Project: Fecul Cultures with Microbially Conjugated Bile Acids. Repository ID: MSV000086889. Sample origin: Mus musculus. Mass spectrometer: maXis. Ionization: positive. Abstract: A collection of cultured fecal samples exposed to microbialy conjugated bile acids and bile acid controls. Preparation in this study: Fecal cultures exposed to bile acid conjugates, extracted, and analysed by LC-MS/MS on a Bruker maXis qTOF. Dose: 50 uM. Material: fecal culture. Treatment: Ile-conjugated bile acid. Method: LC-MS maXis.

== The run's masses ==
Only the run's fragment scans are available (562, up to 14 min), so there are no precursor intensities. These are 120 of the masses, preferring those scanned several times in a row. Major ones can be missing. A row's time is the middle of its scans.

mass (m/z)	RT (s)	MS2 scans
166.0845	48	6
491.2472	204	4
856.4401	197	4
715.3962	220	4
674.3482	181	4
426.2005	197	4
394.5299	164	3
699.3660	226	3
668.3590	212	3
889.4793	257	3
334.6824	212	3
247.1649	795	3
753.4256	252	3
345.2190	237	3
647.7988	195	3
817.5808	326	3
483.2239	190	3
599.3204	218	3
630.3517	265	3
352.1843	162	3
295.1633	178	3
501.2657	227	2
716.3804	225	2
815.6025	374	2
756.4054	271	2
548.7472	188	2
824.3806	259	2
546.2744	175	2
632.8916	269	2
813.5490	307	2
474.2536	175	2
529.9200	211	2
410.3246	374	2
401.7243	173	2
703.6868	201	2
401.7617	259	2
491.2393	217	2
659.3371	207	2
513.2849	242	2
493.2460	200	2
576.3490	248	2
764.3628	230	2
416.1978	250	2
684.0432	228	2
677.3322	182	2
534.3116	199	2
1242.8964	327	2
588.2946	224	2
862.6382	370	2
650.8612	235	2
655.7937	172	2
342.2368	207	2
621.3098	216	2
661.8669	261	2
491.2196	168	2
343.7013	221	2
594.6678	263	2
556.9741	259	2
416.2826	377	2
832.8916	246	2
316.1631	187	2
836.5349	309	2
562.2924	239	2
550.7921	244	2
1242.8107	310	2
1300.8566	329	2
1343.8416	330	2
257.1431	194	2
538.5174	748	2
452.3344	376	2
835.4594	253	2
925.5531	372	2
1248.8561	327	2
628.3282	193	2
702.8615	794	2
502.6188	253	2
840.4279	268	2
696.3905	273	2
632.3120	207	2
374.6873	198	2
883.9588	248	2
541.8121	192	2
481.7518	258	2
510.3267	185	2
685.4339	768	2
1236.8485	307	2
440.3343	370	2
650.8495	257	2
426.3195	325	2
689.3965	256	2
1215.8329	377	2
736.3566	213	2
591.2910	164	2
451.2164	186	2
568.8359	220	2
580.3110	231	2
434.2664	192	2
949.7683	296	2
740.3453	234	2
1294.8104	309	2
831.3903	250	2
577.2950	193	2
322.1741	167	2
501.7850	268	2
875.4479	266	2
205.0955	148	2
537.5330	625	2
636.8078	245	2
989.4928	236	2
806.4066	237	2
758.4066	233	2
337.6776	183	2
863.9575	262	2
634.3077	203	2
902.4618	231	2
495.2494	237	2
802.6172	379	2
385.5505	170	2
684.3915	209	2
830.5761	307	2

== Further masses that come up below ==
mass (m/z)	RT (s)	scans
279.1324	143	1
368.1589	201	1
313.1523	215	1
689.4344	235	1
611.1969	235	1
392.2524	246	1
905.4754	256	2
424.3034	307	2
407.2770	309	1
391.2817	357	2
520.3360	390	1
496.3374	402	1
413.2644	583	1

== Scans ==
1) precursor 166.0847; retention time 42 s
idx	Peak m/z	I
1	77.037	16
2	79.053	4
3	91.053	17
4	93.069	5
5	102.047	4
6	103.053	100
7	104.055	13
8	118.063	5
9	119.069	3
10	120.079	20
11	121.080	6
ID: Neutral formula C9H11NO2 ([M+H]+); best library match Phenylalanine, SMILES NC(Cc1ccccc1)C(=O)O. Class: Carboxylic acids and derivatives.
Peak formulas, by exact mass:
77.037 C6H5+ phenyl
79.053 C6H7+ (piece *c1ccccc1)
91.053 C7H7+ benzyl/tropylium
93.069 C7H9+ (piece *Cc1ccccc1)
103.053 C8H7+ (CH5NO2 lost)
118.063 C8H8N+ (CH4O2 lost)
120.079 C8H10N+ phenylalanine immonium

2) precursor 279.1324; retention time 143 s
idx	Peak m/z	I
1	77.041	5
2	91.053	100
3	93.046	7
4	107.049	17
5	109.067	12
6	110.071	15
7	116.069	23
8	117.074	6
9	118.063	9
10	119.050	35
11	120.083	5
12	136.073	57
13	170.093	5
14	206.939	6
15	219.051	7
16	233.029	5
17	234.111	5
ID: [M+H]+ of C14H18N2O4; probably tyrosyl-proline, NC(Cc1ccc(O)cc1)C(=O)N1CCCC1C(=O)O or a near isomer. Confidence 0.89. Class: Carboxylic acids and derivatives.
Peak formulas, by exact mass:
91.053 C7H7+
107.049 C7H7O+
116.069 C5H10NO2+
118.063 C8H8N+
234.111 C13H16NO3+ (CH3NO lost)

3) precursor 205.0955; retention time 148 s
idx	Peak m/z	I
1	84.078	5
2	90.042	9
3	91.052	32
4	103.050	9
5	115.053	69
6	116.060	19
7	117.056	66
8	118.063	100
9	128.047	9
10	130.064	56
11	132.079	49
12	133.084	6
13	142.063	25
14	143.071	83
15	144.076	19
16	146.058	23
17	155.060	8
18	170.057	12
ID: Neutral formula C11H12N2O2 ([M+H]+); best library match Tryptophan, SMILES NC(Cc1c[nH]c2ccccc12)C(=O)O. Compound class: Indoles and derivatives.
Peak formulas, by exact mass:
115.053 C9H7+ (C2H6N2O2 lost)
116.060 C9H8+•
117.056 C8H7N+•
118.063 C8H8N+ (piece *c1c[nH]c2ccccc12)
130.064 C9H8N+ indolylmethyl (quinolinium)
132.079 C9H10N+ (piece *Cc1c[nH]c2ccccc12)
142.063 C10H8N+ (CH5NO2 lost)
143.071 C10H9N+•
146.058 C9H8NO+ (C2H5NO lost)
170.057 C11H8NO+ (H2O + NH3 lost)

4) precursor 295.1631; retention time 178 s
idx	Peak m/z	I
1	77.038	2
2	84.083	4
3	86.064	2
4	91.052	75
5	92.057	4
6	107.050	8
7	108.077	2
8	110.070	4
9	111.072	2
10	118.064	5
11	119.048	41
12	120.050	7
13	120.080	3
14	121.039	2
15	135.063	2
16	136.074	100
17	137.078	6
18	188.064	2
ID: [M+H]+ of C15H22N2O4: H-Tyr-Leu-OH, CC(C)CC(NC(=O)C(N)Cc1ccc(O)cc1)C(=O)O, or an isomer much like it. Confidence 0.92. Class: Carboxylic acids and derivatives.
Possible structures for C15H22N2O4 [M+H]+ (probability):
H-Tyr-Leu-OH, CC(C)CC(NC(=O)C(N)Cc1ccc(O)cc1)C(=O)O, p=39%
H-Tyr-Ile-OH, CCC(C)C(NC(=O)C(N)Cc1ccc(O)cc1)C(=O)O, p=9%
not listed, p=52%
Peak formulas, by exact mass:
91.052 C7H7+
118.064 C8H8N+
119.048 C8H7O+
136.074 C8H10NO+

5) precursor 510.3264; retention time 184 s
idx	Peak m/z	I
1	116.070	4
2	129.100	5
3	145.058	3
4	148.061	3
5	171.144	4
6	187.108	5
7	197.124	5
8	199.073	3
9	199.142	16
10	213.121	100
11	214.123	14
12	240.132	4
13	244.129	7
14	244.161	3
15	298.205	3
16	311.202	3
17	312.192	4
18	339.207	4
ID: [M+H]+ of C25H43N5O6; probably CC(C)C(N)C(=O)NC(C(=O)NC(C(=O)N1CCCC1C(=O)N1CCCC1C(=O)O)C(C)C)C(C)C or a near isomer. Confidence 0.74. Class: Polypeptides.
Peak formulas, by exact mass:
199.142 C10H19N2O2+
213.121 C10H17N2O3+

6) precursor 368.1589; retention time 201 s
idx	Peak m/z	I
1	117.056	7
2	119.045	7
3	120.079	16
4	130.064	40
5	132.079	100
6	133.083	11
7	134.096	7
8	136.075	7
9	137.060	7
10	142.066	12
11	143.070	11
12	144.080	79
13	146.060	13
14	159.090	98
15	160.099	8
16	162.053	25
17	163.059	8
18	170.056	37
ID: [M+H]+ of C20H21N3O4; probably Tryptophyltyrosine, NC(Cc1c[nH]c2ccccc12)C(=O)NC(Cc1ccc(O)cc1)C(=O)O or a near isomer. Confidence 0.74. Class: Carboxylic acids and derivatives.
Peak formulas, by exact mass:
119.045 C3H7N2O3+
120.079 C8H10N+
130.064 C9H8N+
132.079 C9H10N+
134.096 C9H12N+
136.075 C8H10NO+
143.070 C7H11O3+
144.080 C10H10N+
159.090 C10H11N2+
162.053 C9H8NO2+
170.056 C8H10O4+•

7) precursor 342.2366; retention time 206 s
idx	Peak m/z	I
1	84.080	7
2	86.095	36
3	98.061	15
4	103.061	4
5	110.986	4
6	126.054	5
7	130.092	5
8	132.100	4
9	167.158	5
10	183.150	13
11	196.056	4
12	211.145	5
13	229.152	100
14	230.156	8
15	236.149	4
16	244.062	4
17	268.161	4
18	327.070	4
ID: [M+H]+ of C17H31N3O4: diprotin A, CCC(C)C(N)C(=O)N1CCCC1C(=O)NC(C(=O)O)C(C)CC, or an isomer much like it. Confidence 0.94. Class: Carboxylic acids and derivatives.
Possible structures for C17H31N3O4 [M+H]+ (probability):
diprotin A, CCC(C)C(N)C(=O)N1CCCC1C(=O)NC(C(=O)O)C(C)CC, p=19%
Leu-Pro-Ile, CCC(C)C(NC(=O)C1CCCN1C(=O)C(N)CC(C)C)C(=O)O, p=7%
Ile-Pro-Leu, CCC(C)C(N)C(=O)N1CCCC1C(=O)NC(CC(C)C)C(=O)O, p=6%
Leu-Pro-Leu, CC(C)CC(N)C(=O)N1CCCC1C(=O)NC(CC(C)C)C(=O)O, p=5%
not listed, p=63%
Peak formulas, by exact mass:
84.080 C5H10N+
86.095 C5H12N+
126.054 C6H8NO2+
211.145 C16H19+
229.152 C11H21N2O3+

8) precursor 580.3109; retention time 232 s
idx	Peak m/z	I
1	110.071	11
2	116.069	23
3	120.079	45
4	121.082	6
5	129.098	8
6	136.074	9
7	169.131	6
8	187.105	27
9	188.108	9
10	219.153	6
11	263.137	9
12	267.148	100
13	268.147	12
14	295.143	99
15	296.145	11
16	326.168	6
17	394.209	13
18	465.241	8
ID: [M+H]+ of C31H41N5O6; probably CC(NC(=O)C(NC(=O)C(Cc1ccccc1)NC(=O)C(N)Cc1ccccc1)C(C)C)C(=O)N1CCCC1C(=O)O or a near isomer. Confidence 0.76. Class: Polypeptides.
Peak formulas, by exact mass:
110.071 C5H8N3+
116.069 C5H10NO2+
120.079 C8H10N+
136.074 C8H10NO+
187.105 C8H15N2O3+
263.137 C14H19N2O3+
267.148 C17H19N2O+
268.147 C9H22N3O6+
295.143 C18H19N2O2+
326.168 C15H24N3O5+
394.209 C23H28N3O3+

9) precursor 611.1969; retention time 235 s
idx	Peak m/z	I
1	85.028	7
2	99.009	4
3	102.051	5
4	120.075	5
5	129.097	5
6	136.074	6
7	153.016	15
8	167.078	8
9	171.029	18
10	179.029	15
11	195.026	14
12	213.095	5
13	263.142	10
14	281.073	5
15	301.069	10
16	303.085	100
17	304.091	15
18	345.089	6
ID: [M+H]+ of C28H34O15; probably Hesperidin, COc1ccc(C2CC(=O)c3c(O)cc(OC4OC(COC5OC(C)C(O)C(O)C5O)C(O)C(O)C4O)cc3O2)cc1O or a near isomer. Confidence 0.89. Class: Flavonoids.
Possible structures for C28H34O15 [M+H]+ (probability):
Hesperidin, COc1ccc(C2CC(=O)c3c(O)cc(OC4OC(COC5OC(C)C(O)C(O)C5O)C(O)C(O)C4O)cc3O2)cc1O, p=7%
COc1cc(O)cc(C2CC(=O)c3c(O)cc(OC4OC(CO)C(O)C(O)C4OC4OC(C)C(O)C(O)C4O)cc3O2)c1, p=6%
COc1ccc(C2CC(=O)c3c(O)cc(O)cc3O2)cc1OC1OC(COC2OC(C)C(O)C(O)C2O)C(O)C(O)C1O, p=5%
COc1ccc(C2CC(=O)c3c(O)cc(OC4OC(C)C(O)C(O)C4OC4OC(CO)C(O)C(O)C4O)cc3O2)cc1O, p=5%
Neohesperidin, COc1ccc(C2CC(=O)c3c(O)cc(OC4OC(CO)C(O)C(O)C4OC4OC(C)C(O)C(O)C4O)cc3O2)cc1O, p=4%
not listed, p=73%
Peak formulas, by exact mass:
85.028 C4H5O2+
153.016 C7H5O4+
195.026 C9H7O5+
213.095 C7H17O7+
263.142 C19H19O+
301.069 C16H13O6+
303.085 C16H15O6+
304.091 C16H16O6+•

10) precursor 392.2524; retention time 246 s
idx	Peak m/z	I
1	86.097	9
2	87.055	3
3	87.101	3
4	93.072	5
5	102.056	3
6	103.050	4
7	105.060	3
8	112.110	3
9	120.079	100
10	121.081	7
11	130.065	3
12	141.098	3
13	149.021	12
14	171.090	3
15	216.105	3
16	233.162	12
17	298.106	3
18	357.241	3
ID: [M+H]+ of C21H33N3O4; a weak lead is Phe-Ile-Leu, CCC(C)C(NC(=O)C(N)Cc1ccccc1)C(=O)NC(CC(C)C)C(=O)O or something close to it. Confidence 0.52. Class: Polypeptides.
Peak formulas, by exact mass:
86.097 C5H12N+
120.079 C8H10N+
149.021 C8H5O3+
233.162 C14H21N2O+

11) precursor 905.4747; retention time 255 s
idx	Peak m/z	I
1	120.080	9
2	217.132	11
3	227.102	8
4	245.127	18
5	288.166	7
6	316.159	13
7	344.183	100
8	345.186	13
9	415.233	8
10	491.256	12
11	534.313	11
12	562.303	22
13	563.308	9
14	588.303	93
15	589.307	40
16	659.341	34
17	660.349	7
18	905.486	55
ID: [M+H]+ of C46H64N8O11; a weak lead is CC(NC(=O)C(NC(=O)C(N)Cc1ccccc1)C(C)C)C(=O)N1CCCC1C(=O)NC(Cc1ccccc1)C(=O)N1CCCC1C(=O)NC(CCC(=O)O)C(=O)NC(C(=O)O)C(C)C or something close to it. Confidence 0.64. Class: Carboxylic acids and derivatives.
Peak formulas, by exact mass:
120.080 C8H10N+
217.132 C13H17N2O+
227.102 C11H11N6+

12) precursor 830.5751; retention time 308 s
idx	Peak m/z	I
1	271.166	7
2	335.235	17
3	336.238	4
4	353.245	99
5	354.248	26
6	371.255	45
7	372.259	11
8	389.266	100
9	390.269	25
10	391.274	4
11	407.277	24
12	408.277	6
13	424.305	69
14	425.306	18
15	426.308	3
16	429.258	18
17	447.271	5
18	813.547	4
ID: [2M+NH4]+ of C24H38O5, probably 3-alpha-7-beta-12-keto, CC(CCC(=O)O)C1CCC2C3C(O)CC4CC(O)CCC4(C)C3CC(=O)C12C. Confidence 0.75. Class: Steroids and steroid derivatives. Another ion of the same compound would help confirm this.
Peak formulas, by exact mass:
271.166 C18H23O2+
335.235 C24H31O+
353.245 C24H33O2+
371.255 C24H35O3+
389.266 C24H37O4+
407.277 C24H39O5+
424.305 C24H42NO5+
429.258 C26H37O5+
447.271 C26H39O6+

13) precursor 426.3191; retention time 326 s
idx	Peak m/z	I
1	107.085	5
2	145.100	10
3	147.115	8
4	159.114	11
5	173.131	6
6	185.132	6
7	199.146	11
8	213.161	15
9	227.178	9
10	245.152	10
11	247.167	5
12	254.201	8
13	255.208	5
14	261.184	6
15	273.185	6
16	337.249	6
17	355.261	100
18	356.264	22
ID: [M+NH4]+ of cholic acid (C24H40O5); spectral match. CC(CCC(=O)O)C1CCC2C3C(O)CC4CC(O)CCC4(C)C3CC(O)C12C. Compound class: Lipids and lipid-like molecules > Steroids and steroid derivatives.
Peak formulas, by exact mass:
107.085 C8H11+
145.100 C11H13+
147.115 C11H15+
159.114 C12H15+
173.131 C13H17+
199.146 C15H19+
213.161 C16H21+
227.178 C17H23+
337.249 C24H33O+
355.261 C24H35O2+

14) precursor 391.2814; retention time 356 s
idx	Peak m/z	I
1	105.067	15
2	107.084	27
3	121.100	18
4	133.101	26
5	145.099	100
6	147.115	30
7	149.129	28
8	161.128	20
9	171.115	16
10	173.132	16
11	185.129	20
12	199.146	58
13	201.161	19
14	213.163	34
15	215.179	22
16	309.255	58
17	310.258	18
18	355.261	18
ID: C24H38O4, [M+H]+: 12-Ketolithocholic acid or an isomer (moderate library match). CC(CCC(=O)O)C1CCC2C3CCC4CC(O)CCC4(C)C3CC(=O)C12C. Class: Lipids and lipid-like molecules / Steroids and steroid derivatives.
Peak formulas, by exact mass:
107.084 C8H11+
121.100 C9H13+
145.099 C11H13+
147.115 C11H15+
171.115 C13H15+
173.132 C13H17+
199.146 C15H19+
201.161 C15H21+
213.163 C16H21+
309.255 C23H33+
355.261 C24H35O2+ (2 H2O lost)

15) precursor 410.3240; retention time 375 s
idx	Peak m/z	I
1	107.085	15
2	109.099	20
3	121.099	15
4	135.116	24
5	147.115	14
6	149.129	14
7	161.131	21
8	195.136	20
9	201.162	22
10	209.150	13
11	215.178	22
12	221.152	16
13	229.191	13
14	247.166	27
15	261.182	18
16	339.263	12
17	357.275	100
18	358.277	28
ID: C24H40O4, [M+NH4]+: Deoxycholic acid or an isomer (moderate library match). OC1CC2C(CCC3CC(O)CCC32C)C2CCC(C(C)CCC(=O)O)C12C The spectrum does not separate it from ChenoDeoxyCholic acid (CC(CCC(=O)O)C1CCC2C3C(O)CC4CC(O)CCC4(C)C3CCC12C). Class: Steroids and steroid derivatives.
Peak formulas, by exact mass:
107.085 C8H11+
109.099 C8H13+
121.099 C9H13+
135.116 C10H15+
147.115 C11H15+
161.131 C12H17+
195.136 C12H19O2+
215.178 C16H23+
221.152 C14H21O2+
357.275 C24H37O2+ (2 H2O + NH3 lost)

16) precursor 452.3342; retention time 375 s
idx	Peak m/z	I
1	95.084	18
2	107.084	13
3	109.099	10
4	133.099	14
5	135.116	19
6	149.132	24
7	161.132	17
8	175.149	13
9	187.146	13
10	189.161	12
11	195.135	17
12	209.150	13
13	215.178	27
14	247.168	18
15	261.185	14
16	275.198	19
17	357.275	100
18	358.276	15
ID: [M+NH4]+ of C26H42O5; a weak lead is CC(=O)OC1CCC2(C)C(CCC3C2CC(O)C2(C)C(C(C)CCC(=O)O)CCC32)C1 or something close to it. Confidence 0.52. Class: Steroids and steroid derivatives.
Possible structures for C26H42O5 [M+NH4]+ (probability):
CC(=O)OC1CCC2(C)C(CCC3C2CC(O)C2(C)C(C(C)CCC(=O)O)CCC32)C1, p=30%
CC(=O)OC1CC2C(CCC3CC(O)CCC32C)C2CCC(C(C)CCC(=O)O)C12C, p=13%
CC(=O)OC1CCC2(C)C(C1)CC(O)C1C2CCC2(C)C(C(C)CCC(=O)O)CCC12, p=10%
CC(=O)OC1CC2CC(O)CCC2(C)C2CCC3(C)C(C(C)CCC(=O)O)CCC3C12, p=5%
CC(=O)OC1CCC2(C)C3CCC4(C)C(C(C)CCC(=O)O)CCC4C3CCC2(O)C1, p=5%
not listed, p=37%
Peak formulas, by exact mass:
95.084 C7H11+
107.084 C8H11+
133.099 C10H13+
135.116 C10H15+
149.132 C11H17+
161.132 C12H17+
187.146 C14H19+
189.161 C14H21+
195.135 C12H19O2+
215.178 C16H23+
247.168 C16H23O2+
275.198 C18H27O2+
357.275 C24H37O2+

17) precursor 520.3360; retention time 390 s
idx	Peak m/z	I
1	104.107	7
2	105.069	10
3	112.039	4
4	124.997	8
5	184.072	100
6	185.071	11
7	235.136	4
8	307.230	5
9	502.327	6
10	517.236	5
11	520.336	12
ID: lysophosphatidylcholine; LPC 18:2; C26H50NO7P; [M+H]+.
Peak formulas, by exact mass:
105.069 C8H9+
112.039 C5H6NO2+
184.072 C5H15NO4P+
502.327 C26H49NO6P+ (H2O lost)
520.336 C26H51NO7P+ (precursor)

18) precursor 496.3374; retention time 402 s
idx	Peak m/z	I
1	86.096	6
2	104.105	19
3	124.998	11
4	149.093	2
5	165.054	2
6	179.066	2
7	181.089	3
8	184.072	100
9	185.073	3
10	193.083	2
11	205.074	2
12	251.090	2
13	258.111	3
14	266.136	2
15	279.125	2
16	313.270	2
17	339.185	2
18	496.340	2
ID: Fragments are those of a lysophosphatidylcholine. Mass fits LPC 16:0, C24H50NO7P, as [M+H]+.
Peak formulas, by exact mass:
86.096 C5H12N+
104.105 C5H14NO+
124.998 C2H6O4P+
184.072 C5H15NO4P+
496.340 C24H51NO7P+ (precursor)

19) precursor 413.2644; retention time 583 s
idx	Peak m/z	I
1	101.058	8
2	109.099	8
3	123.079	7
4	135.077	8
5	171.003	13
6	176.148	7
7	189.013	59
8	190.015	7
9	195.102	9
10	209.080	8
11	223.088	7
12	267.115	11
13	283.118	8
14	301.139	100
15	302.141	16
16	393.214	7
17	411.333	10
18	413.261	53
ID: [M+Na]+ of C24H38O4; a weak lead is Dioctyl Phthalate, CCCCCCCCOC(=O)c1ccccc1C(=O)OCCCCCCCC or something close to it. Confidence 0.58. Class: Benzene and substituted derivatives.
Possible structures for C24H38O4 [M+Na]+ (probability):
Dioctyl Phthalate, CCCCCCCCOC(=O)c1ccccc1C(=O)OCCCCCCCC, p=38%
Diisooctyl phthalate, CC(C)CCCCCOC(=O)c1ccccc1C(=O)OCCCCCC(C)C, p=29%
CCCCCCC(C)OC(=O)c1ccccc1C(=O)OC(C)CCCCCC, p=5%
not listed, p=28%
Peak formulas, by exact mass:
101.058 C5H9O2+
123.079 C8H11O+
135.077 C7H12NaO+
189.013 C8H6NaO4+
209.080 C11H13O4+
301.139 C16H22NaO4+
413.261 C24H38NaO4+ (precursor)

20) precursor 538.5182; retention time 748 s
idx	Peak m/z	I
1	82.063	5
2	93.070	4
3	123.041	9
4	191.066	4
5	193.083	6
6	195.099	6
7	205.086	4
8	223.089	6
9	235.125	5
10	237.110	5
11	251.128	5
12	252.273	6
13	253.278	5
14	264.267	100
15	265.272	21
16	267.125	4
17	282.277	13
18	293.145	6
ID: The fragments point to ceramide: Cer 18:1;O2/16:0, C34H67NO3, [M+H]+.
Peak formulas, by exact mass:
82.063 C5H8N+
264.267 C18H34N+
282.277 C18H36NO+

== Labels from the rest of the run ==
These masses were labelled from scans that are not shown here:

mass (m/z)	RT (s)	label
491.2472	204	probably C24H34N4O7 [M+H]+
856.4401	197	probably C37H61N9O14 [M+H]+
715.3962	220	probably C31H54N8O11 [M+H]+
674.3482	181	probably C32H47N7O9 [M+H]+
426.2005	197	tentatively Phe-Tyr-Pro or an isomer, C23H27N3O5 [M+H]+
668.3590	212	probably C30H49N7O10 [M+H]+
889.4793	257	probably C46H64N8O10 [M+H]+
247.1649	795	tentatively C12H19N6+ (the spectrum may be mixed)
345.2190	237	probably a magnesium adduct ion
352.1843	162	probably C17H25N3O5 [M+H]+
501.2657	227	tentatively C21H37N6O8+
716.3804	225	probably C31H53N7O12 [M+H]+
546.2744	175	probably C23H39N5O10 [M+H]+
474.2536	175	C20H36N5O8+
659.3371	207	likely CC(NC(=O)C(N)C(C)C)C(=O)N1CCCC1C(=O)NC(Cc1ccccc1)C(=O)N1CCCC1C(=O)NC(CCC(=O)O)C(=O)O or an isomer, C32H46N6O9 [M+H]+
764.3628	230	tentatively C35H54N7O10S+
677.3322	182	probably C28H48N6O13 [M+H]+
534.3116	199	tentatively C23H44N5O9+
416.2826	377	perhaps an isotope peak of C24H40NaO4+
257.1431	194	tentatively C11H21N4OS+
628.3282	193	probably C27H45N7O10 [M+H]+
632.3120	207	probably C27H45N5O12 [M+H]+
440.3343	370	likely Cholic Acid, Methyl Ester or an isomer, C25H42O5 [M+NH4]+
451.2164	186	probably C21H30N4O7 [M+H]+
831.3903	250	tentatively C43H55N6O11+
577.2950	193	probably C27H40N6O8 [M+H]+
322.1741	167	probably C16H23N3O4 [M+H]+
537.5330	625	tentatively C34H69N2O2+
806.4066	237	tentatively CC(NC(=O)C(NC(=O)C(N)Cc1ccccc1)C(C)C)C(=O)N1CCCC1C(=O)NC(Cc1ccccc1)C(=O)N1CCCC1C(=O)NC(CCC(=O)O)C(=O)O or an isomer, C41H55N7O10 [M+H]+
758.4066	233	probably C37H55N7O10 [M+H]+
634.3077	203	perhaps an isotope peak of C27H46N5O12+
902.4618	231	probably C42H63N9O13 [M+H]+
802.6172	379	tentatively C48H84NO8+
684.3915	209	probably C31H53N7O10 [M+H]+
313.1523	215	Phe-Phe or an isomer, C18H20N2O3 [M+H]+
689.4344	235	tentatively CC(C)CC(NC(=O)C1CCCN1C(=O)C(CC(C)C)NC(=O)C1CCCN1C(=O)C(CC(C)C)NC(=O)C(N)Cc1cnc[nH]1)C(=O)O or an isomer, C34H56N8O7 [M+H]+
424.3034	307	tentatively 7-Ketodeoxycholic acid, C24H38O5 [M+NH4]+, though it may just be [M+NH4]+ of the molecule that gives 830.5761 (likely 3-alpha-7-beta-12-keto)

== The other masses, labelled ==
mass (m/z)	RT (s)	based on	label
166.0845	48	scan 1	putatively Phenylalanine, C9H11NO2 [M+H]+
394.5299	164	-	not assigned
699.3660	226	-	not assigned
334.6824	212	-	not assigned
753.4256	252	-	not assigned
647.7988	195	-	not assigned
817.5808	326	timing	probably [2M+H]+ of the molecule that gives 426.3195 (putatively cholic acid)
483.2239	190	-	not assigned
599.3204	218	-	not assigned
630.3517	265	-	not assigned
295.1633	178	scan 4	H-Tyr-Leu-OH or an isomer, C15H22N2O4 [M+H]+
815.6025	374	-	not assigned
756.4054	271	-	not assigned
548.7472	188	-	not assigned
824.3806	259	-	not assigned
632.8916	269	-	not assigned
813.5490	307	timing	probably [2M+H]+ of the molecule that gives 830.5761 (likely 3-alpha-7-beta-12-keto)
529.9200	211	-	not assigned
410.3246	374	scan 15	tentatively Deoxycholic acid or an isomer, C24H40O4 [M+NH4]+
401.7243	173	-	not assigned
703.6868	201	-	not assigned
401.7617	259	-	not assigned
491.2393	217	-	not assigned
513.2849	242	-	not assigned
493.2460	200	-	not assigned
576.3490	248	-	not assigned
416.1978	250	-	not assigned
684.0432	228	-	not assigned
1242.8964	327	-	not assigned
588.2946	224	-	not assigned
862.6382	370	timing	probably [2M+NH4]+ of the molecule that gives 440.3343 (likely Cholic Acid, Methyl Ester or an isomer)
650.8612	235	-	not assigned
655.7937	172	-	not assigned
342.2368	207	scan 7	diprotin A or an isomer, C17H31N3O4 [M+H]+
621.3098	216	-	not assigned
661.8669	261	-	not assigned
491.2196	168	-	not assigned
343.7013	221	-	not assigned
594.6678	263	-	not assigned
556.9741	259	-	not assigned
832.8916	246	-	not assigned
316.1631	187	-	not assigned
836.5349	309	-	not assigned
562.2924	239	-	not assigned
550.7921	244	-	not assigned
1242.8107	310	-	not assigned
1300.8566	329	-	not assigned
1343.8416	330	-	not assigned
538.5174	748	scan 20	Cer 18:1;O2/16:0, C34H67NO3 [M+H]+
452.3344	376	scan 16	tentatively CC(=O)OC1CCC2(C)C(CCC3C2CC(O)C2(C)C(C(C)CCC(=O)O)CCC32)C1 or an isomer, C26H42O5 [M+NH4]+
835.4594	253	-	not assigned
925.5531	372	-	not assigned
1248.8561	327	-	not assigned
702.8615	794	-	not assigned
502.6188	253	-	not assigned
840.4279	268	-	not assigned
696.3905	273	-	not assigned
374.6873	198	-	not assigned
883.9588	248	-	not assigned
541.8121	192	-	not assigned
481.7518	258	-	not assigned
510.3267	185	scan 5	likely CC(C)C(N)C(=O)NC(C(=O)NC(C(=O)N1CCCC1C(=O)N1CCCC1C(=O)O)C(C)C)C(C)C or an isomer, C25H43N5O6 [M+H]+
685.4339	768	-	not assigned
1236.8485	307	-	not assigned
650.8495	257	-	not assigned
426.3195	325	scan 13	putatively cholic acid, C24H40O5 [M+NH4]+
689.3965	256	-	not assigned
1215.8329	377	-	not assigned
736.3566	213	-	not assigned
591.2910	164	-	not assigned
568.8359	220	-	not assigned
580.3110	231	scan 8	likely CC(NC(=O)C(NC(=O)C(Cc1ccccc1)NC(=O)C(N)Cc1ccccc1)C(C)C)C(=O)N1CCCC1C(=O)O or an isomer, C31H41N5O6 [M+H]+
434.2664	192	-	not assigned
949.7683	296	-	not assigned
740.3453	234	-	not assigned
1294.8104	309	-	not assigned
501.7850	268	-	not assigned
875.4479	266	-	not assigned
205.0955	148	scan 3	putatively Tryptophan, C11H12N2O2 [M+H]+
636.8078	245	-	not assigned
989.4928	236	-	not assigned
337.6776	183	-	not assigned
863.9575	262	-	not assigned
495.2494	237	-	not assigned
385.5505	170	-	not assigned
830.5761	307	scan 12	likely 3-alpha-7-beta-12-keto, C24H38O5 [2M+NH4]+
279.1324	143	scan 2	likely tyrosyl-proline or an isomer, C14H18N2O4 [M+H]+
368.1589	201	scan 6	likely Tryptophyltyrosine or an isomer, C20H21N3O4 [M+H]+
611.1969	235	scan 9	likely Hesperidin or an isomer, C28H34O15 [M+H]+
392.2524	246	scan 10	tentatively Phe-Ile-Leu or an isomer, C21H33N3O4 [M+H]+
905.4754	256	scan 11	tentatively CC(NC(=O)C(NC(=O)C(N)Cc1ccccc1)C(C)C)C(=O)N1CCCC1C(=O)NC(Cc1ccccc1)C(=O)N1CCCC1C(=O)NC(CCC(=O)O)C(=O)NC(C(=O)O)C(C)C or an isomer, C46H64N8O11 [M+H]+
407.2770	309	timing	probably [M+H]+ of the molecule that gives 830.5761 (likely 3-alpha-7-beta-12-keto)
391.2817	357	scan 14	tentatively 12-Ketolithocholic acid or an isomer, C24H38O4 [M+H]+
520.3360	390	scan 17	LPC 18:2, C26H50NO7P [M+H]+
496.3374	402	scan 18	LPC 16:0, C24H50NO7P [M+H]+
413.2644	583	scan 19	tentatively Dioctyl Phthalate or an isomer, C24H38O4 [M+Na]+, usually a lab contaminant

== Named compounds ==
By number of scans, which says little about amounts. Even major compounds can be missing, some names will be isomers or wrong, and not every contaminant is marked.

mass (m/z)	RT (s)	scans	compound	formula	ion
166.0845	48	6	putatively Phenylalanine	C9H11NO2	[M+H]+
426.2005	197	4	tentatively Phe-Tyr-Pro or an isomer	C23H27N3O5	[M+H]+
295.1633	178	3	H-Tyr-Leu-OH or an isomer	C15H22N2O4	[M+H]+
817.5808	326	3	putatively cholic acid	C24H40O5	probably [2M+H]+
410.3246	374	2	tentatively Deoxycholic acid or an isomer	C24H40O4	[M+NH4]+
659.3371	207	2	likely CC(NC(=O)C(N)C(C)C)C(=O)N1CCCC1C(=O)NC(Cc1ccccc1)C(=O)N1CCCC1C(=O)NC(CCC(=O)O)C(=O)O or an isomer	C32H46N6O9	[M+H]+
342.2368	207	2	diprotin A or an isomer	C17H31N3O4	[M+H]+
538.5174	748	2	Cer 18:1;O2/16:0	C34H67NO3	[M+H]+
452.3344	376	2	tentatively CC(=O)OC1CCC2(C)C(CCC3C2CC(O)C2(C)C(C(C)CCC(=O)O)CCC32)C1 or an isomer	C26H42O5	[M+NH4]+
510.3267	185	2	likely CC(C)C(N)C(=O)NC(C(=O)NC(C(=O)N1CCCC1C(=O)N1CCCC1C(=O)O)C(C)C)C(C)C or an isomer	C25H43N5O6	[M+H]+
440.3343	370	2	likely Cholic Acid, Methyl Ester or an isomer	C25H42O5	[M+NH4]+
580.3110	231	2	likely CC(NC(=O)C(NC(=O)C(Cc1ccccc1)NC(=O)C(N)Cc1ccccc1)C(C)C)C(=O)N1CCCC1C(=O)O or an isomer	C31H41N5O6	[M+H]+
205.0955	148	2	putatively Tryptophan	C11H12N2O2	[M+H]+
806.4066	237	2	tentatively CC(NC(=O)C(NC(=O)C(N)Cc1ccccc1)C(C)C)C(=O)N1CCCC1C(=O)NC(Cc1ccccc1)C(=O)N1CCCC1C(=O)NC(CCC(=O)O)C(=O)O or an isomer	C41H55N7O10	[M+H]+
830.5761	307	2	likely 3-alpha-7-beta-12-keto	C24H38O5	[2M+NH4]+
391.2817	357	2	tentatively 12-Ketolithocholic acid or an isomer	C24H38O4	[M+H]+
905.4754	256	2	tentatively CC(NC(=O)C(NC(=O)C(N)Cc1ccccc1)C(C)C)C(=O)N1CCCC1C(=O)NC(Cc1ccccc1)C(=O)N1CCCC1C(=O)NC(CCC(=O)O)C(=O)NC(C(=O)O)C(C)C or an isomer	C46H64N8O11	[M+H]+
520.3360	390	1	LPC 18:2	C26H50NO7P	[M+H]+
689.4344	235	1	tentatively CC(C)CC(NC(=O)C1CCCN1C(=O)C(CC(C)C)NC(=O)C1CCCN1C(=O)C(CC(C)C)NC(=O)C(N)Cc1cnc[nH]1)C(=O)O or an isomer	C34H56N8O7	[M+H]+
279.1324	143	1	likely tyrosyl-proline or an isomer	C14H18N2O4	[M+H]+
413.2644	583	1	tentatively Dioctyl Phthalate or an isomer, usually a lab contaminant	C24H38O4	[M+Na]+
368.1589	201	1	likely Tryptophyltyrosine or an isomer	C20H21N3O4	[M+H]+
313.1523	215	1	Phe-Phe or an isomer	C18H20N2O3	[M+H]+
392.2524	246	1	tentatively Phe-Ile-Leu or an isomer	C21H33N3O4	[M+H]+
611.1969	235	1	likely Hesperidin or an isomer	C28H34O15	[M+H]+
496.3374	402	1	LPC 16:0	C24H50NO7P	[M+H]+